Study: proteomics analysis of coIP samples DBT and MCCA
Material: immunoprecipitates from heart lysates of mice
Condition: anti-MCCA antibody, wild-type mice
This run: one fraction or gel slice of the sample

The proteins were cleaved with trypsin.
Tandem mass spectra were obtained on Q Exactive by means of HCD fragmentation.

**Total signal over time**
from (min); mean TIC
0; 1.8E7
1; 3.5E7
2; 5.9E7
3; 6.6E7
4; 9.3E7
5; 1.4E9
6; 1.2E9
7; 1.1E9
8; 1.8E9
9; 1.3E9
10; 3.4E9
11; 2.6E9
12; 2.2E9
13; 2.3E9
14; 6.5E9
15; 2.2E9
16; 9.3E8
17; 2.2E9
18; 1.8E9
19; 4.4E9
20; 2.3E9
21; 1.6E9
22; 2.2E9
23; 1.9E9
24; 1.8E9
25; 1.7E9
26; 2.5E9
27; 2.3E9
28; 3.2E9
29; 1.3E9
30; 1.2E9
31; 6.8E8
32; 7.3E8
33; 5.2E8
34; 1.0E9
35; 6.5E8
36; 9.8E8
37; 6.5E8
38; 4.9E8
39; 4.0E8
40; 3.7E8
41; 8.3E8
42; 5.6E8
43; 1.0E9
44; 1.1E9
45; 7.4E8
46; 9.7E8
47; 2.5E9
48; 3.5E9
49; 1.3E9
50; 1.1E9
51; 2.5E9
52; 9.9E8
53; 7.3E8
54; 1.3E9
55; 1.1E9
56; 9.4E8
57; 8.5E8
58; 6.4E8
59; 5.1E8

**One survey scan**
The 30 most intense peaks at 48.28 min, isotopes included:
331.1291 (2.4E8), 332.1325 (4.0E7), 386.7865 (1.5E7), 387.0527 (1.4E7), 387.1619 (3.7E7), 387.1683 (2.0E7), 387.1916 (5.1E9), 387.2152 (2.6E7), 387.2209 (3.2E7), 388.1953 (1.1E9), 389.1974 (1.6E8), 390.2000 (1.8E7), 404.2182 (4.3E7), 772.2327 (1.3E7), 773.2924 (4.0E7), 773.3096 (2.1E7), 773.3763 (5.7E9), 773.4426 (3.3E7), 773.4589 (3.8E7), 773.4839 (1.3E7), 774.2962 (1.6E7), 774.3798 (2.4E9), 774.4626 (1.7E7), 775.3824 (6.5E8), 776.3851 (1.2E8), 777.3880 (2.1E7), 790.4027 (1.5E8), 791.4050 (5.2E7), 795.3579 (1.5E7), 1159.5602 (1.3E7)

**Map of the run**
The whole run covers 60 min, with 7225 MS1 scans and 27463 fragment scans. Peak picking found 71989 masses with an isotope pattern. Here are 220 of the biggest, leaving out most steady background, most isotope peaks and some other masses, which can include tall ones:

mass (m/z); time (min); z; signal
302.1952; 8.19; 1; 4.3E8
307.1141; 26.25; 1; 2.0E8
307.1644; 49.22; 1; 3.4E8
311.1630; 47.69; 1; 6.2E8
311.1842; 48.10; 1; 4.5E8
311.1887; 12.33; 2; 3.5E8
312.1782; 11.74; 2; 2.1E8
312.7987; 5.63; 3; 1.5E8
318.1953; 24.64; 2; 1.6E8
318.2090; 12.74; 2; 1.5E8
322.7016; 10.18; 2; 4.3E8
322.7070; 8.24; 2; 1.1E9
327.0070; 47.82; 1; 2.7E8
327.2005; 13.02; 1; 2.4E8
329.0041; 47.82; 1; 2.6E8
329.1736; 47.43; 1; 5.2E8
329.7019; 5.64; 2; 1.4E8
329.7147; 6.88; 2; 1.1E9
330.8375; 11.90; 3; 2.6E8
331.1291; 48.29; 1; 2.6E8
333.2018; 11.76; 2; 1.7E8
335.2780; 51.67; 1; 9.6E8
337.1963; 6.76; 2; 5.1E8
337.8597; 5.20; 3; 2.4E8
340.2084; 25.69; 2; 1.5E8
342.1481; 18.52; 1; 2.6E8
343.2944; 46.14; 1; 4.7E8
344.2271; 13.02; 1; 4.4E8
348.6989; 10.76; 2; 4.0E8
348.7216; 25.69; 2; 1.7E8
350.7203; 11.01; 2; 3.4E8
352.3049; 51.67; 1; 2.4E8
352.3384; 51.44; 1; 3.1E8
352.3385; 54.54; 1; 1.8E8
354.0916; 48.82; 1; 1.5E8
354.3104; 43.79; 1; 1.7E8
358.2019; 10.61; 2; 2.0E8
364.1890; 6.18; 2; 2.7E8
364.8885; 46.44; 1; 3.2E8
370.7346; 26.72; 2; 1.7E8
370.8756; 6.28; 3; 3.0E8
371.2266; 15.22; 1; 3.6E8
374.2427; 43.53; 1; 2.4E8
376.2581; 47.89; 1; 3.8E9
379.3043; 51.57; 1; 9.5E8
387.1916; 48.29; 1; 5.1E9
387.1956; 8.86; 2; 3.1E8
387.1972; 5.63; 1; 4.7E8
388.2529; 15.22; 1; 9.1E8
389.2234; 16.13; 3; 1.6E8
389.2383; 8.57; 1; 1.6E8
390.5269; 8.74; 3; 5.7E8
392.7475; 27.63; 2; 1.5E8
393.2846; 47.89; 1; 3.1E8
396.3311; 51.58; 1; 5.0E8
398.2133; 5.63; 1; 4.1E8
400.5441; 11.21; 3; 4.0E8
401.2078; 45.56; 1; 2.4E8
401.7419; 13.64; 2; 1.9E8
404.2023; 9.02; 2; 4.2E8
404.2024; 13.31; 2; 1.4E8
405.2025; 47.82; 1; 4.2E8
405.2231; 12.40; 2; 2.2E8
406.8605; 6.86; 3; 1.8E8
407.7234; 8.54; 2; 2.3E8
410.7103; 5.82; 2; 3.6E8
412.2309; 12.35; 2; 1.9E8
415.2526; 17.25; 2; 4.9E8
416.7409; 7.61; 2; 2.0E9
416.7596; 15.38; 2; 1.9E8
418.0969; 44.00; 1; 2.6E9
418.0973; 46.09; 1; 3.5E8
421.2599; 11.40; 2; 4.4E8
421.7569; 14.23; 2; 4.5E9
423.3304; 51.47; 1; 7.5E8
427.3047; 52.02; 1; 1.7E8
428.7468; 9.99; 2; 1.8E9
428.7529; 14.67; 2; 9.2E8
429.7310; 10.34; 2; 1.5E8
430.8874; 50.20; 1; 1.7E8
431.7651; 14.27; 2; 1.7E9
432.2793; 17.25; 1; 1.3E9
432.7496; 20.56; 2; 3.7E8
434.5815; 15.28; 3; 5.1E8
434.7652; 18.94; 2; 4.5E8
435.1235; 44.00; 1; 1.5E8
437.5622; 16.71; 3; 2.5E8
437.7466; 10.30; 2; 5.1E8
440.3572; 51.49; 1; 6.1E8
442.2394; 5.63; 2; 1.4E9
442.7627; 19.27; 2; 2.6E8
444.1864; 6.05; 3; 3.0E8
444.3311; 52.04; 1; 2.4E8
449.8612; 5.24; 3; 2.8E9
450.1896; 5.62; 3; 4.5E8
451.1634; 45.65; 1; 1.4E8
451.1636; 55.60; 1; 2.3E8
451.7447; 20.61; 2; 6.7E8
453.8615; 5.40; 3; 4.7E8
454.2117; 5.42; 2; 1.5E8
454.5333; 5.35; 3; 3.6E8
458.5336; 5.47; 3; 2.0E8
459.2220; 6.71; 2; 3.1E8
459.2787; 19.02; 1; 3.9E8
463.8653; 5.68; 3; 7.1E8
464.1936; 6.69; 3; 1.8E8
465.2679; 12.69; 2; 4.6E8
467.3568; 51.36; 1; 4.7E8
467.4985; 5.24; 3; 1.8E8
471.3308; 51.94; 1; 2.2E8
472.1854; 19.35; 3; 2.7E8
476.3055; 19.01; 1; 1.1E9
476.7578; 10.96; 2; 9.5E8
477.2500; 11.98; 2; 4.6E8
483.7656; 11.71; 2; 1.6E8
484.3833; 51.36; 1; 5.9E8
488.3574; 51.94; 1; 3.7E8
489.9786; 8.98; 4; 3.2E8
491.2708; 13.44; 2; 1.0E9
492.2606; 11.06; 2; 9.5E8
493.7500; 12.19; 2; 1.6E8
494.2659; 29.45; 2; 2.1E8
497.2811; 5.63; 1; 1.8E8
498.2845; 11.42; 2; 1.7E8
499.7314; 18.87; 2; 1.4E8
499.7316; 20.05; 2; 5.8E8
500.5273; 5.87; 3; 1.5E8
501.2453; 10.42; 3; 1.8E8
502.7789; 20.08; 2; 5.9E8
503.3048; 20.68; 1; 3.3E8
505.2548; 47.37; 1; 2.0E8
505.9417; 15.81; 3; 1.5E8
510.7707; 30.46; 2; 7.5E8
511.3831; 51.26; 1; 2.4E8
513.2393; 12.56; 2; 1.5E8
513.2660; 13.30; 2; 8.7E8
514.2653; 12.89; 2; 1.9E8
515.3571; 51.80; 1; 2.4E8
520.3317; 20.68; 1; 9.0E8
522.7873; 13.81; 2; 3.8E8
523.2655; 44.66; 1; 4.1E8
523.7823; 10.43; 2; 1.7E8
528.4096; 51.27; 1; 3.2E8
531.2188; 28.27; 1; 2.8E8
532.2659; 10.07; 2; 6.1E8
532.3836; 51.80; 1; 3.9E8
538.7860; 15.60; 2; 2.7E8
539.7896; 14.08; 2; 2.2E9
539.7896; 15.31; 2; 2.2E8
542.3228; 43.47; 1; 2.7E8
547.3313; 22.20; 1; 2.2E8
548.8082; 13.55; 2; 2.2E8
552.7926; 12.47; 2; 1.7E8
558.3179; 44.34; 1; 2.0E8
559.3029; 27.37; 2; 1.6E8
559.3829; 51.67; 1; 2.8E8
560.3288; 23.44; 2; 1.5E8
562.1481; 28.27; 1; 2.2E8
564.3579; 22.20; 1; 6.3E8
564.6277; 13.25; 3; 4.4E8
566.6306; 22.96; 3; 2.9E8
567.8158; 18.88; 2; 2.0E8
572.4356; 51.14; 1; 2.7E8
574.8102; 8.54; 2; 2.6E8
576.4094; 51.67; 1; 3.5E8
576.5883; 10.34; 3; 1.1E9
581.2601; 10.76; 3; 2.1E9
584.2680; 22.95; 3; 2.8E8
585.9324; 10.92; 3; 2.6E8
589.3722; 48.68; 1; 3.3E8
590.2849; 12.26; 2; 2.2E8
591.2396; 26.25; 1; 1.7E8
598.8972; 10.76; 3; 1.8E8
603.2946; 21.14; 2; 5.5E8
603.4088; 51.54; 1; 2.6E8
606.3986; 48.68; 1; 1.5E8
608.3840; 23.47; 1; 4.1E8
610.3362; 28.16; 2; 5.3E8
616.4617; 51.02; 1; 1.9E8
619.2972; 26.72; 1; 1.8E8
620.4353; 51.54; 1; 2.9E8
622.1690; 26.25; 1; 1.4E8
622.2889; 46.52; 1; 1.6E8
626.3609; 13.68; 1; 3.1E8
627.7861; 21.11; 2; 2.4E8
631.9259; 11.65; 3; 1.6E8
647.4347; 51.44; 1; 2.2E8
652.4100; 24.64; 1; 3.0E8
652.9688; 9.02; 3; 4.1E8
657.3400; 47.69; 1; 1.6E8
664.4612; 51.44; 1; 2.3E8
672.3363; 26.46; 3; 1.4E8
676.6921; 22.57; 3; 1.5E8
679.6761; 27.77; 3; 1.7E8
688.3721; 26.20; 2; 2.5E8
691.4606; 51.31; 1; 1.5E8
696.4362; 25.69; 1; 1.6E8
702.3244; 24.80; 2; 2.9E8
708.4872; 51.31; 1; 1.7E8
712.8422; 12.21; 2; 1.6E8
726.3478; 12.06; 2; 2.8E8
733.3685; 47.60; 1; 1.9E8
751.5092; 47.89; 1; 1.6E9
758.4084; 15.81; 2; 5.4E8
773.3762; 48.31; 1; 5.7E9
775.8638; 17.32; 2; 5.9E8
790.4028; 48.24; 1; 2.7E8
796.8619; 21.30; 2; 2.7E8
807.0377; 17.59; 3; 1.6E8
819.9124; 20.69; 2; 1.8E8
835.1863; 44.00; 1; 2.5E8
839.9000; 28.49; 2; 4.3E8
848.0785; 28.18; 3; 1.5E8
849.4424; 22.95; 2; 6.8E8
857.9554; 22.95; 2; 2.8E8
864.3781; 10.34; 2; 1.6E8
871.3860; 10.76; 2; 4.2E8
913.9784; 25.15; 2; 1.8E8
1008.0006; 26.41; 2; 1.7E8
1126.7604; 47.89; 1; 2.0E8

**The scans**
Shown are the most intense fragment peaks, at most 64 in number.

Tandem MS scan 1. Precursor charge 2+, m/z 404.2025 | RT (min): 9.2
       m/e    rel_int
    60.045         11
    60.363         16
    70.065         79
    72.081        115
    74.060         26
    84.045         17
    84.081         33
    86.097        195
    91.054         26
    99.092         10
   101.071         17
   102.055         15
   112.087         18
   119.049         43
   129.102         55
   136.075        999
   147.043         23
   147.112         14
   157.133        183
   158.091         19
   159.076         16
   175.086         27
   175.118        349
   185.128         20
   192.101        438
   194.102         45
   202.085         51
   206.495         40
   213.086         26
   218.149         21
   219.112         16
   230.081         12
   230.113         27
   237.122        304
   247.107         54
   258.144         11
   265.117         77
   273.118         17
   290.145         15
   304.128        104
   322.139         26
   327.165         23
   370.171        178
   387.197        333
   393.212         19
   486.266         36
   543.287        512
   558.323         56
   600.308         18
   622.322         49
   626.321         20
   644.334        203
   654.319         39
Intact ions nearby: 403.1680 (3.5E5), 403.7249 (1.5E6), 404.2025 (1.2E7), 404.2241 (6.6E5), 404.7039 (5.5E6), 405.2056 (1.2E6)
Putative peptide: YTGVPDR
ID confidence: 99%
Other candidates: none found
Matched peaks: 175.118 [y1 +R], 290.145 [y2 +D], 387.197 [y3 +P], 486.266 [y4 +V], 543.287 [y5 +G], 644.334 [y6 +T], 265.117 [b2 +YT], 322.139 [b3 +G], 158.091 [y1-NH3], 273.118 [y2-NH3], 370.171 [y3-NH3], 626.321 [y6-H2O], 247.107 [b2-H2O], 304.128 [b3-H2O], 237.122 [a2], 159.076 [internal-TG], 213.086 [internal-PD], 258.144 [internal-TGV], 70.065 [Imm-P], 72.081 [Imm-V], 74.060 [Imm-T], 112.087 [Imm-R-NH3], 136.075 [Imm-Y]

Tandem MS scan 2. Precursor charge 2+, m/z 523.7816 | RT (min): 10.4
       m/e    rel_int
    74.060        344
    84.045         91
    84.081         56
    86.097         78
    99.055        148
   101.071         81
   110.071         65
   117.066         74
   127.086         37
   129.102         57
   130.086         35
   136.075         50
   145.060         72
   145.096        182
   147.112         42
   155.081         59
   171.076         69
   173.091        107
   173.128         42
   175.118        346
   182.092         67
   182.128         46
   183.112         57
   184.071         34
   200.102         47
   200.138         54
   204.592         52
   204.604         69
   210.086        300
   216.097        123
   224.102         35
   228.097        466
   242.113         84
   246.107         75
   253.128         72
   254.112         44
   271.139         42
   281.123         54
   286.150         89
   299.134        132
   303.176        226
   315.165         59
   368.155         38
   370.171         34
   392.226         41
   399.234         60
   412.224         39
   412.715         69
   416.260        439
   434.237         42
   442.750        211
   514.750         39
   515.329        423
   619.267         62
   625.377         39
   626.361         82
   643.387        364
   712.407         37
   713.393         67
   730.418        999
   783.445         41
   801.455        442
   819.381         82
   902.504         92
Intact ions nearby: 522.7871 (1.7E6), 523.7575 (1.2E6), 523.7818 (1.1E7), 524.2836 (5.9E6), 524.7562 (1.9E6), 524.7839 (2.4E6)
Putative peptide: GSTASQVLQR
ID confidence: 99%
Other candidates: none found
Matched peaks: 175.118 [y1 +R], 303.176 [y2 +Q], 416.260 [y3 +L], 515.329 [y4 +V], 643.387 [y5 +Q], 730.418 [y6 +S], 801.455 [y7 +A], 902.504 [y8 +T], 145.060 [b2 +GS], 246.107 [b3 +T], 286.150 [y2-NH3], 399.234 [y3-NH3], 626.361 [y5-NH3], 712.407 [y6-H2O], 713.393 [y6-NH3], 783.445 [y7-H2O], 392.226 [y7-H2O++], 442.750 [y8-H2O++], 228.097 [b3-H2O], 299.134 [b4-H2O], 117.066 [a2], 145.096 [internal-TA-CO], 155.081 [internal-TA-H2O], 173.091 [internal-TA], 216.097 [internal-SQ], 315.165 [internal-SQV], 74.060 [Imm-T], 84.045 [Imm-Q-NH3], 86.097 [Imm-L/I], 101.071 [Imm-Q]

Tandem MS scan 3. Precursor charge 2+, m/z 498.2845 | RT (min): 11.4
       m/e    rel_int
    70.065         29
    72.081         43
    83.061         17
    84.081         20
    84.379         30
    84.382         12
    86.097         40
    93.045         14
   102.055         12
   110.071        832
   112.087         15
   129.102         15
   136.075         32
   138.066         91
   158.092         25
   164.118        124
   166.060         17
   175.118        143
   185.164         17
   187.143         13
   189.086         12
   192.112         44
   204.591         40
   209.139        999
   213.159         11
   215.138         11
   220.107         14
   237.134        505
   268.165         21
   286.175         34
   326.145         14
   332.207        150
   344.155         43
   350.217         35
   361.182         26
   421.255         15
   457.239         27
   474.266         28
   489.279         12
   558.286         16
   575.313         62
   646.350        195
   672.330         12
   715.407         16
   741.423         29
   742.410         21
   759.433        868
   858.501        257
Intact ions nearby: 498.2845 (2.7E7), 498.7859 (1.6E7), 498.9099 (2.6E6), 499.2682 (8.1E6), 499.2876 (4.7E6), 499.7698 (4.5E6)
Putative peptide: HVLATLGER
ID confidence: 99%
Other candidates: none found
Matched peaks: 175.118 [y1 +R], 361.182 [y3 +GE], 474.266 [y4 +L], 575.313 [y5 +T], 646.350 [y6 +A], 759.433 [y7 +L], 858.501 [y8 +V], 237.134 [b2 +HV], 350.217 [b3 +L], 421.255 [b4 +A], 158.092 [y1-NH3], 344.155 [y3-NH3], 457.239 [y4-NH3], 558.286 [y5-NH3], 741.423 [y7-H2O], 742.410 [y7-NH3], 332.207 [b3-H2O], 209.139 [a2], 489.279 [p-H2O++], 185.164 [internal-VL-CO], 187.143 [internal-TL-CO], 213.159 [internal-VL], 215.138 [internal-TL], 268.165 [internal-LAT-H2O], 286.175 [internal-LAT], 72.081 [Imm-V], 86.097 [Imm-L/I], 102.055 [Imm-E], 110.071 [Imm-H], 112.087 [Imm-R-NH3]

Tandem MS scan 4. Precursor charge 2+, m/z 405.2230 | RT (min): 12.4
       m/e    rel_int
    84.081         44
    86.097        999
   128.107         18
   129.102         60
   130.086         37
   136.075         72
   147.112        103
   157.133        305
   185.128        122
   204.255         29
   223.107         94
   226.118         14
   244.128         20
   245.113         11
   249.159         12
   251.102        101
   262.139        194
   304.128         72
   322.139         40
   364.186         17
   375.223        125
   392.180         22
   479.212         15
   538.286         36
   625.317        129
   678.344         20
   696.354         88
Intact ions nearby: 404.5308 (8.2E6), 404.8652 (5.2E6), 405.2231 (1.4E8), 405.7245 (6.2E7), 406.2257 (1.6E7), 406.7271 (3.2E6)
Putative peptide: LASYLDK
ID confidence: 99%
Other candidates: none found
Matched peaks: 147.112 [y1 +K], 262.139 [y2 +D], 375.223 [y3 +L], 538.286 [y4 +Y], 625.317 [y5 +S], 696.354 [y6 +A], 185.128 [b2 +LA], 129.102 [y1-H2O], 130.086 [y1-NH3], 244.128 [y2-H2O], 245.113 [y2-NH3], 678.344 [y6-H2O], 157.133 [a2], 223.107 [internal-SY-CO], 251.102 [internal-SY], 304.128 [internal-ASY-H2O], 322.139 [internal-ASY], 364.186 [internal-SYL], 392.180 [internal-YLD], 479.212 [internal-SYLD], 84.081 [Imm-K-NH3], 86.097 [Imm-L/I], 136.075 [Imm-Y]

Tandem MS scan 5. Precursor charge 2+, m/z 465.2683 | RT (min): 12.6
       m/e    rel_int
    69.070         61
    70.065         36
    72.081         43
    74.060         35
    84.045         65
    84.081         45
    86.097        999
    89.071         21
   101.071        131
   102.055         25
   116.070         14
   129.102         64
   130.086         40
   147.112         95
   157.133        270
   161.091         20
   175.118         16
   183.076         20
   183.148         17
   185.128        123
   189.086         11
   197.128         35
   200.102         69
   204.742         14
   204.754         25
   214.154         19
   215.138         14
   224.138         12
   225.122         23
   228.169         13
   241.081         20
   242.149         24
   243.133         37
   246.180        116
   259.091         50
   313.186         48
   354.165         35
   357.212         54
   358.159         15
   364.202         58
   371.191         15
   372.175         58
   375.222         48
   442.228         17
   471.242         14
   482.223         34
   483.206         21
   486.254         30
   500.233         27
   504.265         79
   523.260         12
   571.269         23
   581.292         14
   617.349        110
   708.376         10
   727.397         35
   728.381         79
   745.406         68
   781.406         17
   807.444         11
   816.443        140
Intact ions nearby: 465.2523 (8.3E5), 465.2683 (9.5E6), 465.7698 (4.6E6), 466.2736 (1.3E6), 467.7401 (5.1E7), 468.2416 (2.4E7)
Putative peptide: IAQLEEVK
ID confidence: 99%
Other candidates: none found
Matched peaks: 147.112 [y1 +K], 246.180 [y2 +V], 375.222 [y3 +E], 504.265 [y4 +E], 617.349 [y5 +L], 745.406 [y6 +Q], 816.443 [y7 +A], 185.128 [b2 +IA], 313.186 [b3 +Q], 129.102 [y1-H2O], 130.086 [y1-NH3], 228.169 [y2-H2O], 357.212 [y3-H2O], 486.254 [y4-H2O], 727.397 [y6-H2O], 728.381 [y6-NH3], 364.202 [y6-H2O++], 157.133 [a2], 200.102 [internal-AQ], 214.154 [internal-QL-CO], 215.138 [internal-LE-CO], 225.122 [internal-LE-H2O], 241.081 [internal-EE-H2O], 242.149 [internal-QL], 243.133 [internal-LE], 259.091 [internal-EE], 354.165 [internal-LEE-H2O], 358.159 [internal-EEV], 371.191 [internal-QLE], 372.175 [internal-LEE], 442.228 [internal-AQLE], 471.242 [internal-LEEV], 500.233 [internal-QLEE], 72.081 [Imm-V], 84.045 [Imm-E-H2O], 84.081 [Imm-K-NH3], 86.097 [Imm-L/I], 101.071 [Imm-Q], 102.055 [Imm-E]

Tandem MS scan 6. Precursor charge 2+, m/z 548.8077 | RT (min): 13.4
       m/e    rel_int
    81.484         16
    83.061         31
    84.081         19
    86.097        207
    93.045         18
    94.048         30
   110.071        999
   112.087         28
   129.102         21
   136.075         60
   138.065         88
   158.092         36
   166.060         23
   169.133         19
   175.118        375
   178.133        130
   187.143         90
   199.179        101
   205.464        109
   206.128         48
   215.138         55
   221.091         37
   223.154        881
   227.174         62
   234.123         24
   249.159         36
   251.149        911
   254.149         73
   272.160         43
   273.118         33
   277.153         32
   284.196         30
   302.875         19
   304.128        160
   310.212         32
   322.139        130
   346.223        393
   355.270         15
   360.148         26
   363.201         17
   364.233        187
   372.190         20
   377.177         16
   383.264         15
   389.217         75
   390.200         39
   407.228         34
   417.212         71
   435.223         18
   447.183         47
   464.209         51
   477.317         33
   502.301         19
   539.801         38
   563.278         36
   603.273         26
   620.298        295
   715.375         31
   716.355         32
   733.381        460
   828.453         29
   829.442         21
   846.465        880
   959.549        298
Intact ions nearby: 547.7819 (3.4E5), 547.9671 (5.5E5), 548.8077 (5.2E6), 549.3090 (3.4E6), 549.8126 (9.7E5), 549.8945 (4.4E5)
Putative peptide: HLIIGVSSDR
ID confidence: 99%
Other candidates: none found
Matched peaks: 175.118 [y1 +R], 377.177 [y3 +SD], 464.209 [y4 +S], 563.278 [y5 +V], 620.298 [y6 +G], 733.381 [y7 +I], 846.465 [y8 +I], 959.549 [y9 +L], 251.149 [b2 +HL], 364.233 [b3 +I], 477.317 [b4 +I], 158.092 [y1-NH3], 273.118 [y2-NH3], 360.148 [y3-NH3], 447.183 [y4-NH3], 603.273 [y6-NH3], 715.375 [y7-H2O], 716.355 [y7-NH3], 828.453 [y8-H2O], 829.442 [y8-NH3], 346.223 [b3-H2O], 223.154 [a2], 539.801 [p-H2O++], 199.179 [internal-LI-CO], 227.174 [internal-LI], 284.196 [internal-IIG], 383.264 [internal-IIGV], 86.097 [Imm-L/I], 110.071 [Imm-H], 112.087 [Imm-R-NH3]

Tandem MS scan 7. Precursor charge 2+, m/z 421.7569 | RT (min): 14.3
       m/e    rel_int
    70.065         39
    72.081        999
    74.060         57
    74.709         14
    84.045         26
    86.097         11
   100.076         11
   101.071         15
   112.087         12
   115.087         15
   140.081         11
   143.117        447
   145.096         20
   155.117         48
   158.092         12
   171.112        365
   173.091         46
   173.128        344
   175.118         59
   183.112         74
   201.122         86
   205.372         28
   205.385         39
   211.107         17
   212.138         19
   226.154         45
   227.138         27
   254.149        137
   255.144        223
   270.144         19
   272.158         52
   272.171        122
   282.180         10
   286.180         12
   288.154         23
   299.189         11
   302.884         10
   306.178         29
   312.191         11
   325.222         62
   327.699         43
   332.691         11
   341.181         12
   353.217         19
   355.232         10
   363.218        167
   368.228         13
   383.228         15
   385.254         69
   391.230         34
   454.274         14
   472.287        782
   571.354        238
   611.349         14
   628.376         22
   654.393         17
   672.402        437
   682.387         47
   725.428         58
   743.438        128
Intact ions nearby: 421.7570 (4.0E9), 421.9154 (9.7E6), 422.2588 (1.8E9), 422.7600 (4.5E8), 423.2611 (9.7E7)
Putative peptide: VATVSLPR
ID confidence: 99%
Other candidates: none found
Matched peaks: 175.118 [y1 +R], 272.171 [y2 +P], 385.254 [y3 +L], 472.287 [y4 +S], 286.180 [y5++ +V], 672.402 [y6 +T], 743.438 [y7 +A], 171.112 [b2 +VA], 272.158 [b3 +T], 158.092 [y1-NH3], 255.144 [y2-NH3], 368.228 [y3-NH3], 454.274 [y4-H2O], 654.393 [y6-H2O], 327.699 [y6-H2O++], 725.428 [y7-H2O], 363.218 [y7-H2O++], 254.149 [b3-H2O], 353.217 [b4-H2O], 143.117 [a2], 145.096 [internal-AT-CO], 173.091 [internal-AT], 173.128 [internal-TV-CO], 183.112 [internal-TV-H2O], 201.122 [internal-TV], 270.144 [internal-TVS-H2O], 288.154 [internal-TVS], 70.065 [Imm-P], 72.081 [Imm-V], 74.060 [Imm-T], 86.097 [Imm-L/I], 112.087 [Imm-R-NH3]

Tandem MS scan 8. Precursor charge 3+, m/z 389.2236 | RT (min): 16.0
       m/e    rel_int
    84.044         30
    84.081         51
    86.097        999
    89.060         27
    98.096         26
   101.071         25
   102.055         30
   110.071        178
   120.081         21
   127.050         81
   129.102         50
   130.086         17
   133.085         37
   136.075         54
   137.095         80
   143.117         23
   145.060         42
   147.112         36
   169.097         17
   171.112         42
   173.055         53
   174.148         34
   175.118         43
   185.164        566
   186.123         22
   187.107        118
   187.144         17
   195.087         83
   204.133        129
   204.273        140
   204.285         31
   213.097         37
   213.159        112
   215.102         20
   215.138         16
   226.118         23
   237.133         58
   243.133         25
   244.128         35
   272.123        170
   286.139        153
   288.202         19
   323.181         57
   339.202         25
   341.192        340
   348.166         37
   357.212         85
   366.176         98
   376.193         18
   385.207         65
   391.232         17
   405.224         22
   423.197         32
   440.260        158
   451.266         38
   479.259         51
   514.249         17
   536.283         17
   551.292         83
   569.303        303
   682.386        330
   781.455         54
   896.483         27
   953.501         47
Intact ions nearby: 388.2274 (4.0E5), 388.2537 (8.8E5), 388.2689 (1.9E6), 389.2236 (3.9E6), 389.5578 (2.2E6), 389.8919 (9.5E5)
Putative peptide: VLGDVIEVHGK
ID confidence: 99%
Other candidates: none found
Matched peaks: 147.112 [y1 +K], 204.133 [y2 +G], 341.192 [y3 +H], 440.260 [y4 +V], 569.303 [y5 +E], 682.386 [y6 +I], 781.455 [y7 +V], 391.232 [y7++], 896.483 [y8 +D], 953.501 [y9 +G], 213.159 [b2 +VL], 385.207 [b4 +GD], 129.102 [y1-H2O], 130.086 [y1-NH3], 186.123 [y2-H2O], 187.107 [y2-NH3], 323.181 [y3-H2O], 551.292 [y5-H2O], 185.164 [a2], 357.212 [a4], 143.117 [internal-LG-CO], 145.060 [internal-GD-CO], 171.112 [internal-LG], 173.055 [internal-GD], 195.087 [internal-HG], 215.102 [internal-DV], 215.138 [internal-IE-CO], 237.133 [internal-VH], 243.133 [internal-IE], 272.123 [internal-GDV], 286.139 [internal-LGD], 348.166 [internal-EVH-H2O], 366.176 [internal-EVH], 423.197 [internal-EVHG], 479.259 [internal-IEVH], 84.044 [Imm-E-H2O], 84.081 [Imm-K-NH3], 86.097 [Imm-L/I], 102.055 [Imm-E], 110.071 [Imm-H]

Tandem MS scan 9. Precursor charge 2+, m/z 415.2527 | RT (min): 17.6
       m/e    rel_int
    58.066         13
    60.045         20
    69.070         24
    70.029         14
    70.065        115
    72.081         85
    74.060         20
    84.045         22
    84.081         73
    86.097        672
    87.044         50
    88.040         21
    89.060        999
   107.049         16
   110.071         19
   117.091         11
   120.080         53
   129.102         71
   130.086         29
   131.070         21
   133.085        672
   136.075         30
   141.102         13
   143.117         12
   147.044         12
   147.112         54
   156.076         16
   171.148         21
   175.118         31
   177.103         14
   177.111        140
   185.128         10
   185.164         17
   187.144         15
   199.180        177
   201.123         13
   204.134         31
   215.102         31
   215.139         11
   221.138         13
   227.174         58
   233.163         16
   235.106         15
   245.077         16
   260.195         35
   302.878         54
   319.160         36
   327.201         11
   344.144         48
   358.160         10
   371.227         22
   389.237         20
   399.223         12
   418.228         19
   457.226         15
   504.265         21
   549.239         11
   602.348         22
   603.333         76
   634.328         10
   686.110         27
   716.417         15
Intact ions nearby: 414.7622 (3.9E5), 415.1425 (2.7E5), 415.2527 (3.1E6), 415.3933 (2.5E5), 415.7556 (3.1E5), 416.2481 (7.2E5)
Putative peptide: IIVDELK
ID confidence: 99%
Other candidates: none found
Matched peaks: 147.112 [y1 +K], 260.195 [y2 +L], 389.237 [y3 +E], 504.265 [y4 +D], 603.333 [y5 +V], 716.417 [y6 +I], 227.174 [b2 +II], 129.102 [y1-H2O], 130.086 [y1-NH3], 371.227 [y3-H2O], 199.180 [a2], 344.144 [internal-VDE], 358.160 [internal-DEL], 457.226 [internal-IVDE], 72.081 [Imm-V], 84.045 [Imm-E-H2O], 84.081 [Imm-K-NH3], 86.097 [Imm-L/I], 88.040 [Imm-D]

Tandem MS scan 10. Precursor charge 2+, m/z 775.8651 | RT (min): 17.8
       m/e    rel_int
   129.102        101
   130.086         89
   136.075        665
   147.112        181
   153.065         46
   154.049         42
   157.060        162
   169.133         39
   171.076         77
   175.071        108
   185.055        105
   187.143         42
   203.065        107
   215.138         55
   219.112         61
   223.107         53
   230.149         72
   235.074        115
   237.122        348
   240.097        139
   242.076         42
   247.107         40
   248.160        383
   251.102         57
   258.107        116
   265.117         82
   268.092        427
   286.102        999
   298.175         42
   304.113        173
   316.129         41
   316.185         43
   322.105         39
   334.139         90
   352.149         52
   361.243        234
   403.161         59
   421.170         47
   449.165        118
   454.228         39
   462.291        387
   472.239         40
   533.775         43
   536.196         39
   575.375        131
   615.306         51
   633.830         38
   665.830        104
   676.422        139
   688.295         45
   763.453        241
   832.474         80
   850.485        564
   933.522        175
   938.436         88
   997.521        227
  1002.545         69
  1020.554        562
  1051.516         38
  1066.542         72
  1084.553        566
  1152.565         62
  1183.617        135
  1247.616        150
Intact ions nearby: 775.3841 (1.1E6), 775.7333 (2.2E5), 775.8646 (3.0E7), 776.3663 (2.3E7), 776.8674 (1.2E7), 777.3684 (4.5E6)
Putative peptide: DSTYSM[Oxidation]SSTLTLTK
ID confidence: 99%
Other candidates: none found
Matched peaks: 147.112 [y1 +K], 248.160 [y2 +T], 361.243 [y3 +L], 462.291 [y4 +T], 575.375 [y5 +L], 676.422 [y6 +T], 763.453 [y7 +S], 850.485 [y8 +S], 997.521 [y9 +M[Oxidation]], 1084.553 [y10 +S], 1247.616 [y11 +Y], 203.065 [b2 +DS], 304.113 [b3 +T], 129.102 [y1-H2O], 130.086 [y1-NH3], 230.149 [y2-H2O], 832.474 [y8-H2O], 933.522 [y9-CH4SO], 1020.554 [y10-CH4SO], 1066.542 [y10-H2O], 533.775 [y10-H2O++], 1183.617 [y11-CH4SO], 615.306 [y11-H2O++], 665.830 [y12-H2O++], 185.055 [b2-H2O], 286.102 [b3-H2O], 449.165 [b4-H2O], 536.196 [b5-H2O], 175.071 [a2], 187.143 [internal-TL-CO], 215.138 [internal-TL], 223.107 [internal-YS-CO], 235.074 [internal-SM[Oxidation]], 237.122 [internal-TY-CO], 247.107 [internal-TY-H2O], 251.102 [internal-YS], 265.117 [internal-TY], 298.175 [internal-TLT-H2O], 316.185 [internal-TLT], 322.105 [internal-SM[Oxidation]S], 334.139 [internal-STY-H2O], 352.149 [internal-STY], 136.075 [Imm-Y]

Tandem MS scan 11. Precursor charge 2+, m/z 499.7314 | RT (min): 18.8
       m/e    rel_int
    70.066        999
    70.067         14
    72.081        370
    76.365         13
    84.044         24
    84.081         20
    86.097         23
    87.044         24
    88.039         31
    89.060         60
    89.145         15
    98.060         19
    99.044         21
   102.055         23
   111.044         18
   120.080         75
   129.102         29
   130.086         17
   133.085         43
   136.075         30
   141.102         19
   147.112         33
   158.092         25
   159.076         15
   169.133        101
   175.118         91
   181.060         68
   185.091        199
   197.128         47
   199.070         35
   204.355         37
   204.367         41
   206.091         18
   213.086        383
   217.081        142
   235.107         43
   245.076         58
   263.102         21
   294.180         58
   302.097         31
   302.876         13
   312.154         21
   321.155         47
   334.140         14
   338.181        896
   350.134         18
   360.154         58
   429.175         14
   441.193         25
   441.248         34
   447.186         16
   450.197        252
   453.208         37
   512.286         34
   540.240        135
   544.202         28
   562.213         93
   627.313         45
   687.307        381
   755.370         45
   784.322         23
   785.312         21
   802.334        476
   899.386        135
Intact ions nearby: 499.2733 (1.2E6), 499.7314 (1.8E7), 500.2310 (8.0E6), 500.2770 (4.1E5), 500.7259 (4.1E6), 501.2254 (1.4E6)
Putative peptide: VPDFSDYR
ID confidence: 99%
Other candidates: none found
Matched peaks: 175.118 [y1 +R], 338.181 [y2 +Y], 453.208 [y3 +D], 540.240 [y4 +S], 687.307 [y5 +F], 802.334 [y6 +D], 899.386 [y7 +P], 450.197 [y7++], 197.128 [b2 +VP], 312.154 [b3 +D], 158.092 [y1-NH3], 321.155 [y2-NH3], 784.322 [y6-H2O], 785.312 [y6-NH3], 441.193 [y7-H2O++], 169.133 [a2], 185.091 [internal-PD-CO], 213.086 [internal-PD], 235.107 [internal-FS], 263.102 [internal-DF], 350.134 [internal-DFS], 360.154 [internal-PDF], 447.186 [internal-PDFS], 562.213 [internal-PDFSD], 70.066 [Imm-P], 72.081 [Imm-V], 88.039 [Imm-D], 120.080 [Imm-F], 136.075 [Imm-Y]

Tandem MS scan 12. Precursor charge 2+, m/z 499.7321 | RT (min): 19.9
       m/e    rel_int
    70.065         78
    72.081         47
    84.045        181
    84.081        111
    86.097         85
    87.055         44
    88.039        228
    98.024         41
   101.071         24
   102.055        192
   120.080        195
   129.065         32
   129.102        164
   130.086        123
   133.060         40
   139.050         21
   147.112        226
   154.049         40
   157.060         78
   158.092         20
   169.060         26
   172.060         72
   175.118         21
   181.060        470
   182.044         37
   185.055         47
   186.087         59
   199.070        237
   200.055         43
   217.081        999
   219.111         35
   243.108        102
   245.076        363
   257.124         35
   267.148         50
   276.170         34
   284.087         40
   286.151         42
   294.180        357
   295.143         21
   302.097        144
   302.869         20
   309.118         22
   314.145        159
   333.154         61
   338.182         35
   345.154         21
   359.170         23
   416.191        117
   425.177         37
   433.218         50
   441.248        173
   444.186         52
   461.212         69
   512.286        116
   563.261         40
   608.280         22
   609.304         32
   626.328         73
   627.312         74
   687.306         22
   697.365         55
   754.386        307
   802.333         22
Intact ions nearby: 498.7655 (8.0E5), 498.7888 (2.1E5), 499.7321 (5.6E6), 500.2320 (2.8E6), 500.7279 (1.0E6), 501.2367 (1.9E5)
Putative peptide: DEGANAFFK
ID confidence: 99%
Other candidates: none found
Matched peaks: 147.112 [y1 +K], 294.180 [y2 +F], 441.248 [y3 +F], 512.286 [y4 +A], 626.328 [y5 +N], 697.365 [y6 +A], 754.386 [y7 +G], 245.076 [b2 +DE], 302.097 [b3 +G], 129.102 [y1-H2O], 130.086 [y1-NH3], 276.170 [y2-H2O], 609.304 [y5-NH3], 284.087 [b3-H2O], 88.039 [a1], 217.081 [a2], 101.071 [internal-GA-CO], 129.065 [internal-GA], 158.092 [internal-AN-CO], 186.087 [internal-AN], 219.111 [internal-AF], 243.108 [internal-GAN], 257.124 [internal-ANA], 267.148 [internal-FF-CO], 295.143 [internal-FF], 314.145 [internal-GANA], 333.154 [internal-NAF], 84.045 [Imm-E-H2O], 84.081 [Imm-K-NH3], 87.055 [Imm-N], 102.055 [Imm-E], 120.080 [Imm-F]

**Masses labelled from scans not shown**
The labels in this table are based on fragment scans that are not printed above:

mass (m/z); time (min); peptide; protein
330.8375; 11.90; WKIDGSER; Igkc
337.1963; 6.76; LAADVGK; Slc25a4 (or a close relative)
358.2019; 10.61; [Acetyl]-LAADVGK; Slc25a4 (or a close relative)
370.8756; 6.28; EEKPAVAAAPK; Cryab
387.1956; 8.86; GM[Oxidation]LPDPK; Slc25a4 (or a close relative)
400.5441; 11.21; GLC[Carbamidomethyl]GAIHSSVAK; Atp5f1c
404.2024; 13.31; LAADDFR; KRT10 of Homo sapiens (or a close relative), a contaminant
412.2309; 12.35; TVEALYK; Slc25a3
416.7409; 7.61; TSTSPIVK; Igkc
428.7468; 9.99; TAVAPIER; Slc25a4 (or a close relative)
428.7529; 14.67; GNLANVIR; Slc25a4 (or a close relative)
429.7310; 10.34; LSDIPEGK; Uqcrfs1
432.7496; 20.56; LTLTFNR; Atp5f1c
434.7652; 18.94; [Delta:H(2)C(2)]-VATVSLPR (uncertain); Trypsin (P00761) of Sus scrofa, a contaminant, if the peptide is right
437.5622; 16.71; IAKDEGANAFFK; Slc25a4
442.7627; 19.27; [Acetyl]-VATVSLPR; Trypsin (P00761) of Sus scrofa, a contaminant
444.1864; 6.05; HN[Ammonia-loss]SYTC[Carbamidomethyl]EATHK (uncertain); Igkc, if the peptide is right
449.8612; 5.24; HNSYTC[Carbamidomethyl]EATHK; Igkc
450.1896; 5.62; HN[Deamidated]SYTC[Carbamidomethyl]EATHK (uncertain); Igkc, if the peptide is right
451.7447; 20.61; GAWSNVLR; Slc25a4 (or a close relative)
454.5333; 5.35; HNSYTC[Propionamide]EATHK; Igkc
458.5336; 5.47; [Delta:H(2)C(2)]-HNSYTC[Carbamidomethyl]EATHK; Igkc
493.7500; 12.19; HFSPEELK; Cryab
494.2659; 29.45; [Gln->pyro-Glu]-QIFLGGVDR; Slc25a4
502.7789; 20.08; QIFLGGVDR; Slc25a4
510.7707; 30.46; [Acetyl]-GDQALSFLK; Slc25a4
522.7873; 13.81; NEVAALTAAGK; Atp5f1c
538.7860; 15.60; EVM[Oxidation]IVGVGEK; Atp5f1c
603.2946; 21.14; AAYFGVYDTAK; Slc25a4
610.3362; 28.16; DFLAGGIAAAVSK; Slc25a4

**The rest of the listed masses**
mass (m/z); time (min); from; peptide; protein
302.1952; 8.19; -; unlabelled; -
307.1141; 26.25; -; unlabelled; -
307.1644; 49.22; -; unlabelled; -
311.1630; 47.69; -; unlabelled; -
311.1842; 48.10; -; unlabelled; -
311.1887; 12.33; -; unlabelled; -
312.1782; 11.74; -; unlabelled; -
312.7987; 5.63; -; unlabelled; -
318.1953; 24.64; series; probably an ethoxylated polymer, in a series 44.026 Da apart in neutral mass; -
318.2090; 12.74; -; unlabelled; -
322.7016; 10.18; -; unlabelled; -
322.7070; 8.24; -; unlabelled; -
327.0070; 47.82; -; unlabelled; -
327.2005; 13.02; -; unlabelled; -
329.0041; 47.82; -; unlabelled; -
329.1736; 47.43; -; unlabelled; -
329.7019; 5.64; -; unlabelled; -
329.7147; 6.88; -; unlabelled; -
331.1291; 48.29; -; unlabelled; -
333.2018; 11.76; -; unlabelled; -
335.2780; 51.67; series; probably an ethoxylated polymer, in a series 44.026 Da apart in neutral mass; -
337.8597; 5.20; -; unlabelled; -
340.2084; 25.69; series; probably an ethoxylated polymer, in a series 44.026 Da apart in neutral mass; -
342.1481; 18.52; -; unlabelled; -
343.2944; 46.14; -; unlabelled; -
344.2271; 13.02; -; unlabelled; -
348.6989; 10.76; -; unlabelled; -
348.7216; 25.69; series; probably an ethoxylated polymer, in a series 44.026 Da apart in neutral mass; -
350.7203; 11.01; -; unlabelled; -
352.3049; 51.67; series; probably an ethoxylated polymer, in a series 44.026 Da apart in neutral mass; -
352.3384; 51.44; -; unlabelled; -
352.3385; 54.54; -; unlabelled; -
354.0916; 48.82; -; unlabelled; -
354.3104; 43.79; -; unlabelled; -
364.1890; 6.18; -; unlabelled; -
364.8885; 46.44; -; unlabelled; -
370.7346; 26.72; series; probably an ethoxylated polymer, in a series 44.026 Da apart in neutral mass; -
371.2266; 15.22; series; probably an ethoxylated polymer, in a series 44.026 Da apart in neutral mass; -
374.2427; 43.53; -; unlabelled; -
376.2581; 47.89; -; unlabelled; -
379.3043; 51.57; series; probably an ethoxylated polymer, in a series 44.026 Da apart in neutral mass; -
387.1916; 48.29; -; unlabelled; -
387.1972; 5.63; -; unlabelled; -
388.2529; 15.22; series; probably an ethoxylated polymer, in a series 44.026 Da apart in neutral mass; -
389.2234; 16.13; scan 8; VLGDVIEVHGK; Cryab
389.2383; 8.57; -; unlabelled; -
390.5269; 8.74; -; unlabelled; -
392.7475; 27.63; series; probably an ethoxylated polymer, in a series 44.026 Da apart in neutral mass; -
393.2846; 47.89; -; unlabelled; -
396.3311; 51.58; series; probably an ethoxylated polymer, in a series 44.026 Da apart in neutral mass; -
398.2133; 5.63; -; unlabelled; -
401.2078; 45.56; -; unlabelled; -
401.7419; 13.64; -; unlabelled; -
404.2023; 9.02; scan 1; YTGVPDR; Anti-CD30 moab Ki-4 scFv (A2IXM7) (or a close relative)
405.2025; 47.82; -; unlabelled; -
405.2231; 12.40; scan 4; LASYLDK; KRT10 of Homo sapiens (or a close relative), a contaminant
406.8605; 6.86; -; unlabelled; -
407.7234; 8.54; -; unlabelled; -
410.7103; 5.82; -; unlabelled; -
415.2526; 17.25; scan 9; IIVDELK; Rack1 (or a close relative)
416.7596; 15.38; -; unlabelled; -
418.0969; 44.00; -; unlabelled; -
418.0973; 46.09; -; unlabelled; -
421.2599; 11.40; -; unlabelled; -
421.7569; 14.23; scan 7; VATVSLPR; Trypsin (P00761) of Sus scrofa, a contaminant
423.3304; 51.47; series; probably an ethoxylated polymer, in a series 44.026 Da apart in neutral mass; -
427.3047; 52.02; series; probably an ethoxylated polymer, in a series 44.026 Da apart in neutral mass; -
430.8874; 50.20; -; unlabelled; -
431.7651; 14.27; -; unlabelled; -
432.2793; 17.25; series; probably an ethoxylated polymer, in a series 44.026 Da apart in neutral mass; -
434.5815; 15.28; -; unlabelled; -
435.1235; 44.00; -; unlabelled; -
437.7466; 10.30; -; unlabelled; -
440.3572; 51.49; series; probably an ethoxylated polymer, in a series 44.026 Da apart in neutral mass; -
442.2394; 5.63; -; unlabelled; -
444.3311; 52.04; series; probably an ethoxylated polymer, in a series 44.026 Da apart in neutral mass; -
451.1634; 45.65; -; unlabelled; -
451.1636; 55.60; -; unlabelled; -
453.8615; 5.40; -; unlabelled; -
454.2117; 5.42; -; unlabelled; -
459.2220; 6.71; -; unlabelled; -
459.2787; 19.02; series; probably an ethoxylated polymer, in a series 44.026 Da apart in neutral mass; -
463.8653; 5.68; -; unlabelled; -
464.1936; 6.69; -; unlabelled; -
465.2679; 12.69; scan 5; IAQLEEVK; Atp5pb
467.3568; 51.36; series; probably an ethoxylated polymer, in a series 44.026 Da apart in neutral mass; -
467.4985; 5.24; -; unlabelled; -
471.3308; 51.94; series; probably an ethoxylated polymer, in a series 44.026 Da apart in neutral mass; -
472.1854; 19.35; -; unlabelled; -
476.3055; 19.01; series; probably an ethoxylated polymer, in a series 44.026 Da apart in neutral mass; -
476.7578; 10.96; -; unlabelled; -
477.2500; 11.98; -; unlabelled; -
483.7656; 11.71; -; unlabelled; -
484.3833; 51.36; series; probably an ethoxylated polymer, in a series 44.026 Da apart in neutral mass; -
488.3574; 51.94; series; probably an ethoxylated polymer, in a series 44.026 Da apart in neutral mass; -
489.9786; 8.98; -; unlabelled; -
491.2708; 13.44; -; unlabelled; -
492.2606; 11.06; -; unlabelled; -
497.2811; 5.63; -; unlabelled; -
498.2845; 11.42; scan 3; HVLATLGER; Myl3
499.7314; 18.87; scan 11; VPDFSDYR; Uqcrfs1
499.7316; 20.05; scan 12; DEGANAFFK; Slc25a4
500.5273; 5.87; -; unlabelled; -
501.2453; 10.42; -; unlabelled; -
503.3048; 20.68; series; probably an ethoxylated polymer, in a series 44.026 Da apart in neutral mass; -
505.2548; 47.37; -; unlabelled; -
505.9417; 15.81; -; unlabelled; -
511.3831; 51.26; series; probably an ethoxylated polymer, in a series 44.026 Da apart in neutral mass; -
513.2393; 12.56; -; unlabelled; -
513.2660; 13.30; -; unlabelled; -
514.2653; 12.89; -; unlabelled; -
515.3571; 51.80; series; probably an ethoxylated polymer, in a series 44.026 Da apart in neutral mass; -
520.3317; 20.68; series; probably an ethoxylated polymer, in a series 44.026 Da apart in neutral mass; -
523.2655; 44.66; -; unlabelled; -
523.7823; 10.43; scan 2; GSTASQVLQR; Slc25a3
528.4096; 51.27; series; probably an ethoxylated polymer, in a series 44.026 Da apart in neutral mass; -
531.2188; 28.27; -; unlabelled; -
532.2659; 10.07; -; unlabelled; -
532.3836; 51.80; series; probably an ethoxylated polymer, in a series 44.026 Da apart in neutral mass; -
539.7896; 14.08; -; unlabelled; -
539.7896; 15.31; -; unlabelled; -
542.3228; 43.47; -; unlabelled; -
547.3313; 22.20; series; probably an ethoxylated polymer, in a series 44.026 Da apart in neutral mass; -
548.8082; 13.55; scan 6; HLIIGVSSDR; Atp5f1c
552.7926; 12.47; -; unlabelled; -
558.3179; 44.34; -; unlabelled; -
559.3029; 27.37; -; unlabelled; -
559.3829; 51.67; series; probably an ethoxylated polymer, in a series 44.026 Da apart in neutral mass; -
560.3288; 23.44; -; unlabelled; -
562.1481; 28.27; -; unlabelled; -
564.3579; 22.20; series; probably an ethoxylated polymer, in a series 44.026 Da apart in neutral mass; -
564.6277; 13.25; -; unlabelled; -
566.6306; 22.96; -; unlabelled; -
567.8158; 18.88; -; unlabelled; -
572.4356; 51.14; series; probably an ethoxylated polymer, in a series 44.026 Da apart in neutral mass; -
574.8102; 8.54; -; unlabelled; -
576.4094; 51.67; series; probably an ethoxylated polymer, in a series 44.026 Da apart in neutral mass; -
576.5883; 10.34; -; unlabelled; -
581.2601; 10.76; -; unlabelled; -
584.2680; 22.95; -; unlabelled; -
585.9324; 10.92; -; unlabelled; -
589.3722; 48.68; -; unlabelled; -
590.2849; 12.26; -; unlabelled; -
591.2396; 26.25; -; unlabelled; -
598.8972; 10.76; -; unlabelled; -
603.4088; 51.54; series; probably an ethoxylated polymer, in a series 44.026 Da apart in neutral mass; -
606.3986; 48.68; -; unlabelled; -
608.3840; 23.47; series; probably an ethoxylated polymer, in a series 44.026 Da apart in neutral mass; -
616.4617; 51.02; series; probably an ethoxylated polymer, in a series 44.026 Da apart in neutral mass; -
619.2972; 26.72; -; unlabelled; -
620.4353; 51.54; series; probably an ethoxylated polymer, in a series 44.026 Da apart in neutral mass; -
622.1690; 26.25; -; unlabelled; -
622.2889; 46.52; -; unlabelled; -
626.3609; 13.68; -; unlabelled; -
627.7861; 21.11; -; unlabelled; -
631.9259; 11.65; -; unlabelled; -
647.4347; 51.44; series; probably an ethoxylated polymer, in a series 44.026 Da apart in neutral mass; -
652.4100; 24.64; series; probably an ethoxylated polymer, in a series 44.026 Da apart in neutral mass; -
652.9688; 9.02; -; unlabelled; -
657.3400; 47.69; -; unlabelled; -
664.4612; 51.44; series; probably an ethoxylated polymer, in a series 44.026 Da apart in neutral mass; -
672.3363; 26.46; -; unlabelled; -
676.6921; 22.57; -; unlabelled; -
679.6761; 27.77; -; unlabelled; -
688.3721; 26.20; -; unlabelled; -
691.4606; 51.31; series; probably an ethoxylated polymer, in a series 44.026 Da apart in neutral mass; -
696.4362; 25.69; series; probably an ethoxylated polymer, in a series 44.026 Da apart in neutral mass; -
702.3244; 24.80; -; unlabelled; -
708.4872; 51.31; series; probably an ethoxylated polymer, in a series 44.026 Da apart in neutral mass; -
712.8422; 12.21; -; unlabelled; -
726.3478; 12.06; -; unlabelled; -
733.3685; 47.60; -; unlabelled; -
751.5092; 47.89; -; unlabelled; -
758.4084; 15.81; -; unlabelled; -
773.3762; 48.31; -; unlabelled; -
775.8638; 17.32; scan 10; DSTYSM[Oxidation]SSTLTLTK; Igkc
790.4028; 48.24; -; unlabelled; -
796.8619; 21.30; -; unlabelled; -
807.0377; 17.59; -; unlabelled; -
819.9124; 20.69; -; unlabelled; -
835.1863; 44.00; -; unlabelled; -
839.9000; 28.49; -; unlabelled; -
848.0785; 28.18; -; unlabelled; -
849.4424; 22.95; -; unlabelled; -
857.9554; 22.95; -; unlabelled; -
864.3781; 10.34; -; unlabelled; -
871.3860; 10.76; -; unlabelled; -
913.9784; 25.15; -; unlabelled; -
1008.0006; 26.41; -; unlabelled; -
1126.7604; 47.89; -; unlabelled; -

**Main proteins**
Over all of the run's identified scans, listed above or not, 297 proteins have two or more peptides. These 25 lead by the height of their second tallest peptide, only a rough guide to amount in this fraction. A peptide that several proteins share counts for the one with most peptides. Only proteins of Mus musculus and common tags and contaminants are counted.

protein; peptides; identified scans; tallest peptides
Immunoglobulin kappa constant (Igkc, P01837); 31; 165; 2.8E9 2.0E9 5.9E8
ADP/ATP translocase 1 (Slc25a4, P48962); 42; 215; 1.8E9 1.5E9 9.2E8
ATP synthase F(1) complex subunit gamma, mitochondrial (Atp5f1c, Q91VR2); 21; 75; 4.0E8 3.8E8 3.7E8
Solute carrier family 25 member 3 (Slc25a3, Q8VEM8); 13; 38; 1.9E8 1.7E8 8.6E7
Alpha-crystallin B chain (Cryab, P23927); 15; 59; 3.0E8 1.6E8 1.6E8
Keratin, type I cytoskeletal 10 (KRT10, P13645, Homo sapiens), a common contaminant; 28; 51; 2.2E8 1.4E8 8.0E7
Cytochrome b-c1 complex subunit Rieske, mitochondrial (Uqcrfs1, Q9CR68); 14; 39; 1.5E8 1.4E8 8.4E7
Trypsin (P00761, Sus scrofa), a common contaminant; 13; 75; 4.5E9 1.3E8 2.1E7
Myosin light chain 3 (Myl3, P09542); 13; 39; 1.7E8 1.3E8 1.2E8
Keratin, type II cytoskeletal 1 (KRT1, P04264, Homo sapiens), a common contaminant; 38; 83; 1.3E8 1.2E8 9.5E7
ATP synthase peripheral stalk subunit b, mitochondrial (Atp5pb, Q9CQQ7); 17; 48; 4.6E8 1.1E8 7.7E7
Ig heavy chain V region 5-76 (P18529); 3; 6; 1.2E8 1.1E8 1.4E6
Ig kappa chain V-II region 17S29.1 (P03976); 16; 62; 3.3E9 9.3E7 9.1E7
Enoyl-CoA delta isomerase 1, mitochondrial (Eci1, P42125); 15; 53; 1.1E8 8.3E7 7.0E7
ATP synthase peripheral stalk subunit OSCP, mitochondrial (Atp5po, Q9DB20); 16; 59; 8.2E7 7.8E7 6.1E7
Immunoglobulin G-binding protein G (spg, P06654, Streptococcus sp.), a common contaminant; 13; 46; 1.3E8 6.8E7 6.7E7
ADP/ATP translocase 2 (Slc25a5, P51881); 11; 22; 1.0E8 6.1E7 6.0E7
Mitochondrial 2-oxoglutarate/malate carrier protein (Slc25a11, Q9CR62); 19; 41; 6.1E7 6.0E7 4.3E7
Electron transfer flavoprotein subunit beta (Etfb, Q9DCW4); 15; 36; 6.8E7 5.9E7 4.5E7
Cysteine and glycine-rich protein 3 (Csrp3, P50462); 9; 26; 6.3E7 5.8E7 3.5E7
Keratin, type II cytoskeletal 2 epidermal (KRT2, P35908, Homo sapiens), a common contaminant; 31; 42; 5.8E7 4.6E7 3.9E7
Immunoglobulin heavy constant gamma 2A (Ighg2a, P01865) (or a close relative); 14; 38; 8.9E7 3.7E7 3.3E7
Mitochondrial carnitine/acylcarnitine carrier protein (Slc25a20, Q9Z2Z6); 16; 21; 4.6E7 3.7E7 2.5E7
Keratin, type I cytoskeletal 9 (KRT9, P35527, Homo sapiens), a common contaminant; 23; 48; 7.0E7 3.5E7 2.7E7
3-hydroxyacyl-CoA dehydrogenase type-2 (Hsd17b10, O08756); 14; 29; 8.2E7 3.2E7 2.3E7